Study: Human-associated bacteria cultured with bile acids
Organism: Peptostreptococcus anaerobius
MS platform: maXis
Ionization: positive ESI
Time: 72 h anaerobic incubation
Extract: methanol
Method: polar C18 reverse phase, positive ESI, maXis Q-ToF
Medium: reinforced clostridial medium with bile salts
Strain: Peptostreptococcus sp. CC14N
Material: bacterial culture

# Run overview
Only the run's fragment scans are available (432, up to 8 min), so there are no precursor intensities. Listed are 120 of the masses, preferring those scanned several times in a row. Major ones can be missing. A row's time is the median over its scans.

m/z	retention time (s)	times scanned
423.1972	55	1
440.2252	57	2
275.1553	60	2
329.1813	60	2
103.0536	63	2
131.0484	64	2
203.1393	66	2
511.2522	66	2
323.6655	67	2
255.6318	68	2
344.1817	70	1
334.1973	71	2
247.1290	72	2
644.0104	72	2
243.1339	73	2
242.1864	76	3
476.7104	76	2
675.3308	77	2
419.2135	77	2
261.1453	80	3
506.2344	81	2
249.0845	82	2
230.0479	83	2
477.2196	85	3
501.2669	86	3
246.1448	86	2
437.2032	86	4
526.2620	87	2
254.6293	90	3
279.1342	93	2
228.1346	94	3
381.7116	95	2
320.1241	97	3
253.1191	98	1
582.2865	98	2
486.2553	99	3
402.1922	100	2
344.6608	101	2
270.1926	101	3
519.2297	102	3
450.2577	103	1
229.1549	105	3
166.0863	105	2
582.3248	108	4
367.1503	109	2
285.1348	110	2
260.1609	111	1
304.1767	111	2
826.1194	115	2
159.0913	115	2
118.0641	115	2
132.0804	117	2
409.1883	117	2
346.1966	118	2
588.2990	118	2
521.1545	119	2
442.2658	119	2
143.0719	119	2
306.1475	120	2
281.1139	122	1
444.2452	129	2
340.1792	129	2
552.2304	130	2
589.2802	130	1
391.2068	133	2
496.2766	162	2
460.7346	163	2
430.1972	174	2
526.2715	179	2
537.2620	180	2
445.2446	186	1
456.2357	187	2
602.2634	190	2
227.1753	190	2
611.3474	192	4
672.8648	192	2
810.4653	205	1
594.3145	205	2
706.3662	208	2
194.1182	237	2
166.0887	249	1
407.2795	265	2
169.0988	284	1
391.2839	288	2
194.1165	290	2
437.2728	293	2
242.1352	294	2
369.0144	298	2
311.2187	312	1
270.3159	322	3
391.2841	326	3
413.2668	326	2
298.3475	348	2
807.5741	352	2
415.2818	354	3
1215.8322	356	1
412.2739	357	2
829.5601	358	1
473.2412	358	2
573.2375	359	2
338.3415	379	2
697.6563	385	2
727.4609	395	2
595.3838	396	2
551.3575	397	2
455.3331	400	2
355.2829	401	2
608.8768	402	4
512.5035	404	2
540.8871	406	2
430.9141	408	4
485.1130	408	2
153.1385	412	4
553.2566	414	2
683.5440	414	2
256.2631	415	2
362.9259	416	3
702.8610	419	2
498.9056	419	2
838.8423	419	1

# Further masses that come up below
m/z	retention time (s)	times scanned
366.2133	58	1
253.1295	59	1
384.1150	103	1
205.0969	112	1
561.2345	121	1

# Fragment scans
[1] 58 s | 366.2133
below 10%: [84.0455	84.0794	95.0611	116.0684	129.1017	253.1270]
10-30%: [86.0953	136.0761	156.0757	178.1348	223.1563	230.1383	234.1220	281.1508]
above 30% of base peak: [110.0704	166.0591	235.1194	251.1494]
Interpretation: Tentatively CCC(C)C(N)C(=O)NC(Cc1cnc[nH]1)C(=O)N1CCCC1C(=O)O or a related isomer (C17H27N5O4, [M+H]+).
Peaks:
m/z 95.0611 C5H7N2+
m/z 110.0704 C5H8N3+
m/z 129.1017 C6H13N2O+
m/z 136.0761 C8H10NO+
m/z 223.1563 C11H19N4O+
m/z 230.1383 C11H20NO4+
m/z 235.1194 C11H15N4O2+
m/z 251.1494 C12H19N4O2+
m/z 281.1508 C14H21N2O4+ loss of C3H7N3

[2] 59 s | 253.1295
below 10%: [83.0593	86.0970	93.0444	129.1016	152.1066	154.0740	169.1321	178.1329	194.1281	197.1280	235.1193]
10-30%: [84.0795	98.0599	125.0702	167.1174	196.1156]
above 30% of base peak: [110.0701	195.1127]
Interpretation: Tentatively Pro-His, O=C(O)C(Cc1cnc[nH]1)NC(=O)C1CCCN1 or a related isomer (C11H16N4O3, [M+H]+). Class: Carboxylic acids and derivatives.
Possible structures for C11H16N4O3 [M+H]+ (probability):
Pro-His, O=C(O)C(Cc1cnc[nH]1)NC(=O)C1CCCN1 (0.39)
Histidylproline, NC(Cc1c[nH]cn1)C(=O)N1CCCC1C(=O)O (0.06)
not listed (0.55)
Peaks:
m/z 98.0599 C5H8NO+
m/z 125.0702 C6H9N2O+
m/z 129.1016 C6H13N2O+
m/z 167.1174 C9H15N2O+ loss of C2H2N2O2
m/z 194.1281 C10H16N3O+ loss of CHNO2
m/z 195.1127 C10H15N2O2+ loss of CH2N2O
m/z 197.1280 C10H17N2O2+ loss of CN2O

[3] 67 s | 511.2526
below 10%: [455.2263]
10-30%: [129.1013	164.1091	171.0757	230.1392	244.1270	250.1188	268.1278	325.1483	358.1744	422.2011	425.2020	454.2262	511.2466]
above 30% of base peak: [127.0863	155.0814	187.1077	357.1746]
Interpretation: Tentatively CC(NC(=O)C1CCCN1C(=O)CNC(=O)C1CC(O)CN1C(=O)C1CCCN1C(=O)CN)C(=O)O or a related isomer (C22H34N6O8, [M+H]+).
Peaks:
m/z 127.0863 C6H11N2O+
m/z 129.1013 C6H13N2O+
m/z 155.0814 C7H11N2O2+
m/z 171.0757 C7H11N2O3+
m/z 187.1077 C8H15N2O3+
m/z 244.1270 C8H16N6O3+•
m/z 250.1188 C12H16N3O3+
m/z 357.1746 C10H25N6O8+
m/z 422.2011 C19H28N5O6+ loss of C3H7NO2
m/z 425.2020 C19H29N4O7+ loss of C3H6N2O
m/z 455.2263 C19H31N6O7+ loss of C3H4O
m/z 511.2466 precursor

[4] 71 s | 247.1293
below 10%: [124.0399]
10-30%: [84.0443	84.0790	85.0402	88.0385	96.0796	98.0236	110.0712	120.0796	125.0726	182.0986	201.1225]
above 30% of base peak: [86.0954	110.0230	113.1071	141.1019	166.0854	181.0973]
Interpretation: Tentatively aspartylleucine, CC(C)CC(NC(=O)C(N)CC(=O)O)C(=O)O or a related isomer (C10H18N2O5, [M+H]+). Class: Carboxylic acids and derivatives.
Peaks:
m/z 84.0443 C4H6NO+
m/z 85.0402 C3H5N2O+
m/z 88.0385 C3H6NO2+
m/z 98.0236 C4H4NO2+
m/z 110.0230 C5H4NO2+
m/z 113.1071 C6H13N2+
m/z 124.0399 C6H6NO2+
m/z 141.1019 C7H13N2O+
m/z 166.0854 C9H12NO2+
m/z 181.0973 C9H13N2O2+
m/z 201.1225 C9H17N2O3+ loss of CH2O2

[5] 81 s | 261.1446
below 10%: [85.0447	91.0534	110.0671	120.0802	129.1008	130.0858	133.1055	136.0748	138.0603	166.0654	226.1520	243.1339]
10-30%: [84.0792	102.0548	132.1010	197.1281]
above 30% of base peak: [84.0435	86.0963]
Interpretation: C11H21N2O5+; most likely C11H20N2O5 as [M+H]+. No structure assigned. Class: Carboxylic acids and derivatives.
Possible structures for C11H20N2O5 [M+H]+ (probability):
Glu-Leu, CC(C)CC(NC(=O)C(N)CCC(=O)O)C(=O)O (0.50)
glutamylisoleucine, CCC(C)C(NC(=O)C(N)CCC(=O)O)C(=O)O (0.04)
not listed (0.46)
Peaks:
m/z 84.0435 C4H6NO+
m/z 86.0963 C5H12N+
m/z 102.0548 C4H8NO2+
m/z 120.0802 C8H10N+
m/z 130.0858 C6H12NO2+
m/z 132.1010 C6H14NO2+
m/z 136.0748 C8H10NO+
m/z 197.1281 C10H17N2O2+ loss of CH2O2 + H2O

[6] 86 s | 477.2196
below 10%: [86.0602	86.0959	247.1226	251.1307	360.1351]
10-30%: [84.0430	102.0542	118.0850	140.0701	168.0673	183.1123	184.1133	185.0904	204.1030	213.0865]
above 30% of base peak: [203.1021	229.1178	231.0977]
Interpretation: C19H33N4O10+; most likely C19H32N4O10 as [M+H]+. No structure assigned. Class: Polypeptides.
Possible structures for C19H32N4O10 [M+H]+ (probability):
CC(C)C(NC(=O)C(CCC(=O)O)NC(=O)C(CCC(=O)O)NC(=O)C(N)C(C)O)C(=O)O (in silico) (0.14)
not listed (0.86)
Peaks:
m/z 86.0602 C4H8NO+
m/z 86.0959 C5H12N+
m/z 102.0542 C4H8NO2+
m/z 140.0701 C7H10NO2+
m/z 168.0673 C11H8N2+•
m/z 183.1123 C9H15N2O2+
m/z 203.1021 C8H15N2O4+
m/z 213.0865 C9H13N2O4+
m/z 229.1178 C10H17N2O4+
m/z 231.0977 C9H15N2O5+
m/z 247.1226 C17H15N2+

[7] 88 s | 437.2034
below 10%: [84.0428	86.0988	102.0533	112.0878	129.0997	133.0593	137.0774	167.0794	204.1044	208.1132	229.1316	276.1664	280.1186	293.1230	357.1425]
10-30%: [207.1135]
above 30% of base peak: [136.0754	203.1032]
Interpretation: C20H29N4O7+; most likely C20H28N4O7 as [M+H]+. No structure assigned. Class: Polypeptides.
Peaks:
m/z 136.0754 C8H10NO+
m/z 203.1032 C8H15N2O4+
m/z 207.1135 C11H15N2O2+
m/z 280.1186 C14H18NO5+
m/z 293.1230 C13H17N4O4+

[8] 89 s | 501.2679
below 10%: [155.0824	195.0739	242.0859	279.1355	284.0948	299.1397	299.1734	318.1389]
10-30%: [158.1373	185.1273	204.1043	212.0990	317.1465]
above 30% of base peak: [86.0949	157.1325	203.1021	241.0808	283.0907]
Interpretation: C21H37N6O8+; most likely C21H36N6O8 as [M+H]+. No structure assigned. Class: Polypeptides.
Possible structures for C21H36N6O8 [M+H]+ (probability):
CC(C)CC(NC(=O)C(C)N)C(=O)NC(CC(N)=O)C(=O)N1CCCC1C(=O)NC(CO)C(=O)O (in silico) (0.07)
CCC(C)C(NC(=O)C(C)N)C(=O)NC(CC(N)=O)C(=O)N1CCCC1C(=O)NC(CO)C(=O)O (in silico) (0.04)
not listed (0.89)
Peaks:
m/z 155.0824 C7H11N2O2+
m/z 203.1021 C8H15N2O4+
m/z 241.0808 C10H13N2O5+
m/z 279.1355 C14H19N2O4+
m/z 283.0907 C10H13N5O5+•
m/z 317.1465 C12H21N4O6+
m/z 318.1389 C11H20N5O6+

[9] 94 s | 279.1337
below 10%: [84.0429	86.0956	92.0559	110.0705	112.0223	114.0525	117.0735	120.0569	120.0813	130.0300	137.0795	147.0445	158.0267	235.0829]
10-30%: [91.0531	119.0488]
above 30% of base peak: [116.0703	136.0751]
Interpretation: tyrosyl-proline, NC(Cc1ccc(O)cc1)C(=O)N1CCCC1C(=O)O or a close isomer (C14H18N2O4, [M+H]+). Class: Carboxylic acids and derivatives.
Peaks:
m/z 116.0703 C5H10NO2+
m/z 119.0488 C8H7O+
m/z 136.0751 C8H10NO+

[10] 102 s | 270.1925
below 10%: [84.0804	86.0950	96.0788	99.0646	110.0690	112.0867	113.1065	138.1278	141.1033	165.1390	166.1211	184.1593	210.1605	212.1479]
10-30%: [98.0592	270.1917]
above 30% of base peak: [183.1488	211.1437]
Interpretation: C12H24N5O2+; most likely C12H23N5O2 as [M+H]+. No structure assigned. Class: Carboxylic acids and derivatives.
Possible structures for C12H23N5O2 [M+H]+ (probability):
cyclo(L-Leu-Arg), CC(C)CC1NC(=O)C(CCCNC(=N)N)NC1=O (0.44)
CCC(C)C1NC(=O)C(CCCNC(=N)N)NC1=O (in silico) (0.07)
not listed (0.49)
Peaks:
m/z 84.0804 C5H10N+
m/z 98.0592 C5H8NO+
m/z 113.1065 C6H13N2+
m/z 138.1278 C9H16N+
m/z 183.1488 C10H19N2O+ loss of C2H5N3O
m/z 210.1605 C11H20N3O+ loss of CH4N2O
m/z 211.1437 C11H19N2O2+ loss of CH5N3
m/z 270.1917 precursor

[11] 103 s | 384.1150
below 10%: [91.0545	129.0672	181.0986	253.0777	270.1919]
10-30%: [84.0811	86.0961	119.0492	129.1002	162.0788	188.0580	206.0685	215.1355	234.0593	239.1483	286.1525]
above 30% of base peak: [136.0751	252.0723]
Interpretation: Likely S-N6-succinyladenosine, O=C(O)CC(Nc1ncnc2c1ncn2C1OC(CO)C(O)C1O)C(=O)O (C14H17N5O8, [M+H]+).
Possible structures for C14H17N5O8 [M+H]+ (probability):
S-N6-succinyladenosine, O=C(O)CC(Nc1ncnc2c1ncn2C1OC(CO)C(O)C1O)C(=O)O (0.87)
not listed (0.13)
Peaks:
m/z 84.0811 C5H10N+
m/z 86.0961 C5H12N+
m/z 91.0545 C7H7+
m/z 119.0492 C8H7O+
m/z 136.0751 C8H10NO+
m/z 162.0788 C9H10N2O+•
m/z 188.0580 C10H8N2O2+•
m/z 206.0685 C10H10N2O3+•
m/z 234.0593 C6H10N4O6+•
m/z 252.0723 C9H10N5O4+ (*n1cnc2c(NC(CC(=O)O)C(=O)O)ncnc21)

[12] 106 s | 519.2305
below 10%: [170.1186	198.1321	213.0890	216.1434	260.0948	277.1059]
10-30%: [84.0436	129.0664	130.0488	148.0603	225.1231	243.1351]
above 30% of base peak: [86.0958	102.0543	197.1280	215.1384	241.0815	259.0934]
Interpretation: C21H35N4O11+; most likely C21H34N4O11 as [M+H]+. No structure assigned. Class: Polypeptides.
Possible structures for C21H34N4O11 [M+H]+ (probability):
CC(C)CC(NC(=O)C(N)CCC(=O)O)C(=O)NC(CCC(=O)O)C(=O)NC(CCC(=O)O)C(=O)O (in silico) (0.15)
not listed (0.85)
Peaks:
m/z 84.0436 C4H6NO+
m/z 86.0958 C5H12N+
m/z 102.0543 C4H8NO2+
m/z 129.0664 C5H9N2O2+
m/z 148.0603 C5H10NO4+
m/z 170.1186 C9H16NO2+
m/z 197.1280 C10H17N2O2+
m/z 215.1384 C10H19N2O3+
m/z 225.1231 C11H17N2O3+
m/z 241.0815 C10H13N2O5+
m/z 243.1351 C11H19N2O4+
m/z 259.0934 C10H15N2O6+
m/z 277.1059 C15H17O5+

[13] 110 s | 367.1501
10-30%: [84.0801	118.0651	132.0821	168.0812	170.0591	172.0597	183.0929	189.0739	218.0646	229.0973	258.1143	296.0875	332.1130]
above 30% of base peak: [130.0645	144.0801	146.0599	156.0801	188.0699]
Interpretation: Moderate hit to 1-beta-D-Glucopyranosyl-L-tryptophan, NC(Cc1cn(C2OC(CO)C(O)C(O)C2O)c2ccccc12)C(=O)O; C17H22N2O7 as [M+H]+. The formula is firmer than the structure. Class: Nucleoside and nucleotide analogues.
Peaks:
m/z 118.0651 C8H8N+
m/z 130.0645 C9H8N+
m/z 144.0801 C10H10N+
m/z 146.0599 C9H8NO+
m/z 156.0801 C11H10N+
m/z 168.0812 C12H10N+
m/z 170.0591 C11H8NO+
m/z 172.0597 C7H10NO4+
m/z 188.0699 C11H10NO2+
m/z 218.0646 C8H12NO6+
m/z 229.0973 C13H13N2O2+
m/z 332.1130 C17H18NO6+ loss of H2O + NH3

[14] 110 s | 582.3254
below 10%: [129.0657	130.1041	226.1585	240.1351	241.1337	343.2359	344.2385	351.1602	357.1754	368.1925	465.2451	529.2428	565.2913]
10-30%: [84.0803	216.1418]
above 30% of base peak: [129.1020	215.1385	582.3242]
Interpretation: C26H44N7O8+; most likely C26H43N7O8 as [M+H]+. No structure assigned. Class: Polypeptides.
Peaks:
m/z 84.0803 C5H10N+
m/z 129.0657 C5H9N2O2+
m/z 129.1020 C6H13N2O+
m/z 215.1385 C10H19N2O3+
m/z 240.1351 C11H18N3O3+
m/z 351.1602 C11H23N6O7+
m/z 368.1925 C16H26N5O5+
m/z 465.2451 C21H33N6O6+
m/z 582.3242 precursor

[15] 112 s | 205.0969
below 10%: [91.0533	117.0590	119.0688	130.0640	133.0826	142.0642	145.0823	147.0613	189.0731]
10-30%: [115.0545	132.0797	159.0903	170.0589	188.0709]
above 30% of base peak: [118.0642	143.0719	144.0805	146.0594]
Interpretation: [M+H]+, C11H12N2O2, NC(Cc1c[nH]c2ccccc12)C(=O)O, Tryptophan [level 2]. Compound class: Indoles and derivatives.
Peaks:
m/z 91.0533 C7H7+
m/z 115.0545 C9H7+ loss of C2H6N2O2
m/z 118.0642 C8H8N+ (*c1c[nH]c2ccccc12)
m/z 142.0642 C10H8N+ loss of CH5NO2
m/z 144.0805 C10H10N+ loss of CH3NO2
m/z 146.0594 C9H8NO+ loss of C2H5NO
m/z 188.0709 C11H10NO2+ loss of NH3

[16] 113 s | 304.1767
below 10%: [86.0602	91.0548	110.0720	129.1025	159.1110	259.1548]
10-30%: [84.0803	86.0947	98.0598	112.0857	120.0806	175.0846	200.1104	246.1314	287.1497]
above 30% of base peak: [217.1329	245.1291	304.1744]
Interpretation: [M+H]+ of C15H21N5O2; probably N=C(N)NCCCC1NC(=O)C(Cc2ccccc2)NC1=O or a near isomer. Class: Carboxylic acids and derivatives.
Peaks:
m/z 84.0803 C5H10N+
m/z 86.0602 C4H8NO+
m/z 91.0548 C7H7+
m/z 98.0598 C5H8NO+
m/z 110.0720 C5H8N3+
m/z 120.0806 C8H10N+
m/z 129.1025 C6H13N2O+
m/z 175.0846 C8H9N5+•
m/z 217.1329 C13H17N2O+ loss of C2H5N3O
m/z 245.1291 C14H17N2O2+ loss of CH5N3
m/z 259.1548 C14H19N4O+ loss of CH3NO
m/z 287.1497 C15H19N4O2+ loss of NH3
m/z 304.1744 precursor

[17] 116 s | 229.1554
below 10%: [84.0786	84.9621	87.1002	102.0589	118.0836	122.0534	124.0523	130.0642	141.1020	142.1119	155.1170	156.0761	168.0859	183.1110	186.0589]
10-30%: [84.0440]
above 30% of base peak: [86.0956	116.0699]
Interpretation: C11H21N2O3+; most likely C11H20N2O3 as [M+H]+. No structure assigned. Class: Carboxylic acids and derivatives.
Possible structures for C11H20N2O3 [M+H]+ (probability):
H-Ile-Pro-OH, CCC(C)C(N)C(=O)N1CCCC1C(=O)O (0.05)
Leucylproline, CC(C)CC(N)C(=O)N1CCCC1C(=O)O (0.05)
not listed (0.90)
Peaks:
m/z 84.0440 C4H6NO+
m/z 86.0956 C5H12N+
m/z 116.0699 C5H10NO2+
m/z 141.1020 C7H13N2O+ loss of C4H8O2
m/z 155.1170 C8H15N2O+ loss of C3H6O2

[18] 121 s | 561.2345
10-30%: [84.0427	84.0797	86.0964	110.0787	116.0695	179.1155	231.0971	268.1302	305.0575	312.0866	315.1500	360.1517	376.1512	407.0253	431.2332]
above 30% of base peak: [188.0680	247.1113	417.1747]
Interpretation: Tentatively phosphoramidon, CC(C)CC(NP(=O)(O)OC1OC(C)C(O)C(O)C1O)C(=O)NC(Cc1c[nH]c2ccccc12)C(=O)O or a related isomer (C23H34N3O10P, [M+NH4]+). A better scan would help confirm this.
Possible structures for C23H34N3O10P [M+NH4]+ (probability):
phosphoramidon, CC(C)CC(NP(=O)(O)OC1OC(C)C(O)C(O)C1O)C(=O)NC(Cc1c[nH]c2ccccc12)C(=O)O (0.35)
not listed (0.65)
Peaks:
m/z 86.0964 C5H12N+
m/z 188.0680 C4H15NO5P+
m/z 231.0971 C9H15N2O5+
m/z 312.0866 C13H17N2O5P+•
m/z 360.1517 C11H27N3O8P+

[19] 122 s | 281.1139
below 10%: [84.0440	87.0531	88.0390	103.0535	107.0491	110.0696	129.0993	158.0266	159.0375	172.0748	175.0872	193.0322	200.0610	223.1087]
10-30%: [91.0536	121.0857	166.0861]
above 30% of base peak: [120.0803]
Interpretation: [M+H]+ of C13H16N2O5; probably Asp-Phe, NC(CC(=O)O)C(=O)NC(Cc1ccccc1)C(=O)O or a near isomer. Class: Carboxylic acids and derivatives.
Peaks:
m/z 88.0390 C3H6NO2+
m/z 91.0536 C7H7+
m/z 103.0535 C8H7+
m/z 107.0491 C7H7O+
m/z 120.0803 C8H10N+
m/z 166.0861 C9H12NO2+
m/z 172.0748 C11H10NO+
m/z 175.0872 C10H11N2O+
m/z 223.1087 C11H15N2O3+ loss of C2H2O2

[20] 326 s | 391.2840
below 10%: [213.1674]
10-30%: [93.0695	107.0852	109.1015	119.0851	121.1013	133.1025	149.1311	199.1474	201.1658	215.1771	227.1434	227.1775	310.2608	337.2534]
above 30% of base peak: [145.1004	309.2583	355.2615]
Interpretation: 12-Ketolithocholic acid, C24H38O4, [M+H]+, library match (level 2). SMILES CC(CCC(=O)O)C1CCC2C3CCC4CC(O)CCC4(C)C3CC(=O)C12C. Class: Lipids and lipid-like molecules > Steroids and steroid derivatives.
Peaks:
m/z 93.0695 C7H9+
m/z 107.0852 C8H11+
m/z 109.1015 C8H13+
m/z 119.0851 C9H11+
m/z 121.1013 C9H13+
m/z 145.1004 C11H13+
m/z 199.1474 C15H19+
m/z 309.2583 C23H33+
m/z 337.2534 C24H33O+ loss of 3 H2O
m/z 355.2615 C24H35O2+ loss of 2 H2O

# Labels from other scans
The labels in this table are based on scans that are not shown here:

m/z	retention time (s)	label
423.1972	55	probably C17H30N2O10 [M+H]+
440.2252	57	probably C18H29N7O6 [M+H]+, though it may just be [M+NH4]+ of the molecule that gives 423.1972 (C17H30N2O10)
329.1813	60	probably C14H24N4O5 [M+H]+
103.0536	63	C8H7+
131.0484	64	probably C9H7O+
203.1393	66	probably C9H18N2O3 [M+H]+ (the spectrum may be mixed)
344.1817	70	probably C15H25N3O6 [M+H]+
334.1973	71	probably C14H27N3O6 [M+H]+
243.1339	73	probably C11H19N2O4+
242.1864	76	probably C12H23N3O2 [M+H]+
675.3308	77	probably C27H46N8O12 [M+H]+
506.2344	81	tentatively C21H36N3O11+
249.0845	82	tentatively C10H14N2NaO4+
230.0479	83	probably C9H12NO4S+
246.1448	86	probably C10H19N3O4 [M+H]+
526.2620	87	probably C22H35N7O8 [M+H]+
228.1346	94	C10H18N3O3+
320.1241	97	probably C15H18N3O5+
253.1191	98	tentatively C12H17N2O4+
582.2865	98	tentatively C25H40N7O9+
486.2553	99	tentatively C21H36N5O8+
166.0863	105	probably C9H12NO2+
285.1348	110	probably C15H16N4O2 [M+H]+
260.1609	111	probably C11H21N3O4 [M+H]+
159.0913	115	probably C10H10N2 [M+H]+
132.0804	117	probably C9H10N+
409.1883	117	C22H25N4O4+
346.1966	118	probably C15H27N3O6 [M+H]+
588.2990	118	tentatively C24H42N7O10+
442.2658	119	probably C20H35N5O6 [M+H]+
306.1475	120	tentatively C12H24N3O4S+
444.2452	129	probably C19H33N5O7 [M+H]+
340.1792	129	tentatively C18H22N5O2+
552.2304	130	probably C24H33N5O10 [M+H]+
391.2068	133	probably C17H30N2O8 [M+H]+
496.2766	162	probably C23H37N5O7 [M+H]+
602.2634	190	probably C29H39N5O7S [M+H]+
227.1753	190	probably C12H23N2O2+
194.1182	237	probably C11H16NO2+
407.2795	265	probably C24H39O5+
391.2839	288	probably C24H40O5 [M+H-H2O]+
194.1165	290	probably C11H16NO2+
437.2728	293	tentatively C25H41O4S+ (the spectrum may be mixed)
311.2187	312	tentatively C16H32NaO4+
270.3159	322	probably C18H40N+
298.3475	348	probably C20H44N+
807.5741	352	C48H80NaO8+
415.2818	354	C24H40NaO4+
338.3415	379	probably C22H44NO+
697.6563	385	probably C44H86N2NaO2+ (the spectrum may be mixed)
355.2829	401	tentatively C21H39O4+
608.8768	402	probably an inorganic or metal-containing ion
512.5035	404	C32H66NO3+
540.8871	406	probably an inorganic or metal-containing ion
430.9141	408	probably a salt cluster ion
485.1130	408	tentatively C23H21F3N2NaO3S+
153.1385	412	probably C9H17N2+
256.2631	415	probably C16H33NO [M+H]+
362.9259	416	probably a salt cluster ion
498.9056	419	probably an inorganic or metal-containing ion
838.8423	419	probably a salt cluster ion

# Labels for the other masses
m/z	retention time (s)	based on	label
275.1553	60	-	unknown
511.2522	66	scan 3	tentatively CC(NC(=O)C1CCCN1C(=O)CNC(=O)C1CC(O)CN1C(=O)C1CCCN1C(=O)CN)C(=O)O or an isomer, C22H34N6O8 [M+H]+
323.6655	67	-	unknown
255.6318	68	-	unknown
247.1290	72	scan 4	tentatively aspartylleucine or an isomer, C10H18N2O5 [M+H]+
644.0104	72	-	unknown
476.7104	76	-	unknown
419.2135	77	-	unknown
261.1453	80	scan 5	probably C11H20N2O5 [M+H]+
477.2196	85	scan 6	probably C19H32N4O10 [M+H]+
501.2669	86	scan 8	probably C21H36N6O8 [M+H]+
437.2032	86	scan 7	probably C20H28N4O7 [M+H]+
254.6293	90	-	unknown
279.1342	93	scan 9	tyrosyl-proline or an isomer, C14H18N2O4 [M+H]+
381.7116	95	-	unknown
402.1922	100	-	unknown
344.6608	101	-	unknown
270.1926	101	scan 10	probably C12H23N5O2 [M+H]+
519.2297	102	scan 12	probably C21H34N4O11 [M+H]+
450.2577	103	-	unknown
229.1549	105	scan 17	probably C11H20N2O3 [M+H]+
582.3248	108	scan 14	probably C26H43N7O8 [M+H]+
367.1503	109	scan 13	tentatively 1-beta-D-Glucopyranosyl-L-tryptophan or an isomer, C17H22N2O7 [M+H]+
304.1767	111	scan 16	likely N=C(N)NCCCC1NC(=O)C(Cc2ccccc2)NC1=O or an isomer, C15H21N5O2 [M+H]+
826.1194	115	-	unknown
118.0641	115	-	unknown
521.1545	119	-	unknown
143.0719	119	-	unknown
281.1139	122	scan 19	likely Asp-Phe or an isomer, C13H16N2O5 [M+H]+
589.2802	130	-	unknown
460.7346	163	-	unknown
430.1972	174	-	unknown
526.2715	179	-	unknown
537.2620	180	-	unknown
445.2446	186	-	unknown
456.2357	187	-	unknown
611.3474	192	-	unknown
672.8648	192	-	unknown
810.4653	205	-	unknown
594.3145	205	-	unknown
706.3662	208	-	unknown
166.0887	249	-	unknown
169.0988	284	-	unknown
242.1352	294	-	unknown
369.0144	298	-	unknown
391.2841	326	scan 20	putatively 12-Ketolithocholic acid, C24H38O4 [M+H]+
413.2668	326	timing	probably [M+Na]+ of the molecule that gives 391.2841 (putatively 12-Ketolithocholic acid)
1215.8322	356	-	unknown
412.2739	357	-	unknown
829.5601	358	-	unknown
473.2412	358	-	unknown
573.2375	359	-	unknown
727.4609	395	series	likely an ethoxylated polymer, one of a series with steps of C2H4O
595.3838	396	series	likely an ethoxylated polymer, one of a series with steps of C2H4O
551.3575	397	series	likely an ethoxylated polymer, one of a series with steps of C2H4O
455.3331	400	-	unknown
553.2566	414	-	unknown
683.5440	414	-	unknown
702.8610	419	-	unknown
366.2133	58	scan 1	tentatively CCC(C)C(N)C(=O)NC(Cc1cnc[nH]1)C(=O)N1CCCC1C(=O)O or an isomer, C17H27N5O4 [M+H]+
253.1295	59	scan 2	tentatively Pro-His or an isomer, C11H16N4O3 [M+H]+
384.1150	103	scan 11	likely S-N6-succinyladenosine, C14H17N5O8 [M+H]+
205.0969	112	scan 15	putatively Tryptophan, C11H12N2O2 [M+H]+
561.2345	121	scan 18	tentatively phosphoramidon or an isomer, C23H34N3O10P [M+NH4]+

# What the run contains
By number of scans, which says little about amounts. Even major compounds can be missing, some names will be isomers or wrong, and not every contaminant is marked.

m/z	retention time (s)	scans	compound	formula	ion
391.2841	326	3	putatively 12-Ketolithocholic acid	C24H38O4	[M+H]+
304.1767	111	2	likely N=C(N)NCCCC1NC(=O)C(Cc2ccccc2)NC1=O or an isomer	C15H21N5O2	[M+H]+
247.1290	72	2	tentatively aspartylleucine or an isomer	C10H18N2O5	[M+H]+
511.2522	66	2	tentatively CC(NC(=O)C1CCCN1C(=O)CNC(=O)C1CC(O)CN1C(=O)C1CCCN1C(=O)CN)C(=O)O or an isomer	C22H34N6O8	[M+H]+
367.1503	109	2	tentatively 1-beta-D-Glucopyranosyl-L-tryptophan or an isomer	C17H22N2O7	[M+H]+
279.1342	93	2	tyrosyl-proline or an isomer	C14H18N2O4	[M+H]+
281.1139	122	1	likely Asp-Phe or an isomer	C13H16N2O5	[M+H]+
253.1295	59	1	tentatively Pro-His or an isomer	C11H16N4O3	[M+H]+
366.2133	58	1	tentatively CCC(C)C(N)C(=O)NC(Cc1cnc[nH]1)C(=O)N1CCCC1C(=O)O or an isomer	C17H27N5O4	[M+H]+
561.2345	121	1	tentatively phosphoramidon or an isomer	C23H34N3O10P	[M+NH4]+
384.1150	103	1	likely S-N6-succinyladenosine	C14H17N5O8	[M+H]+
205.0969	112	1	putatively Tryptophan	C11H12N2O2	[M+H]+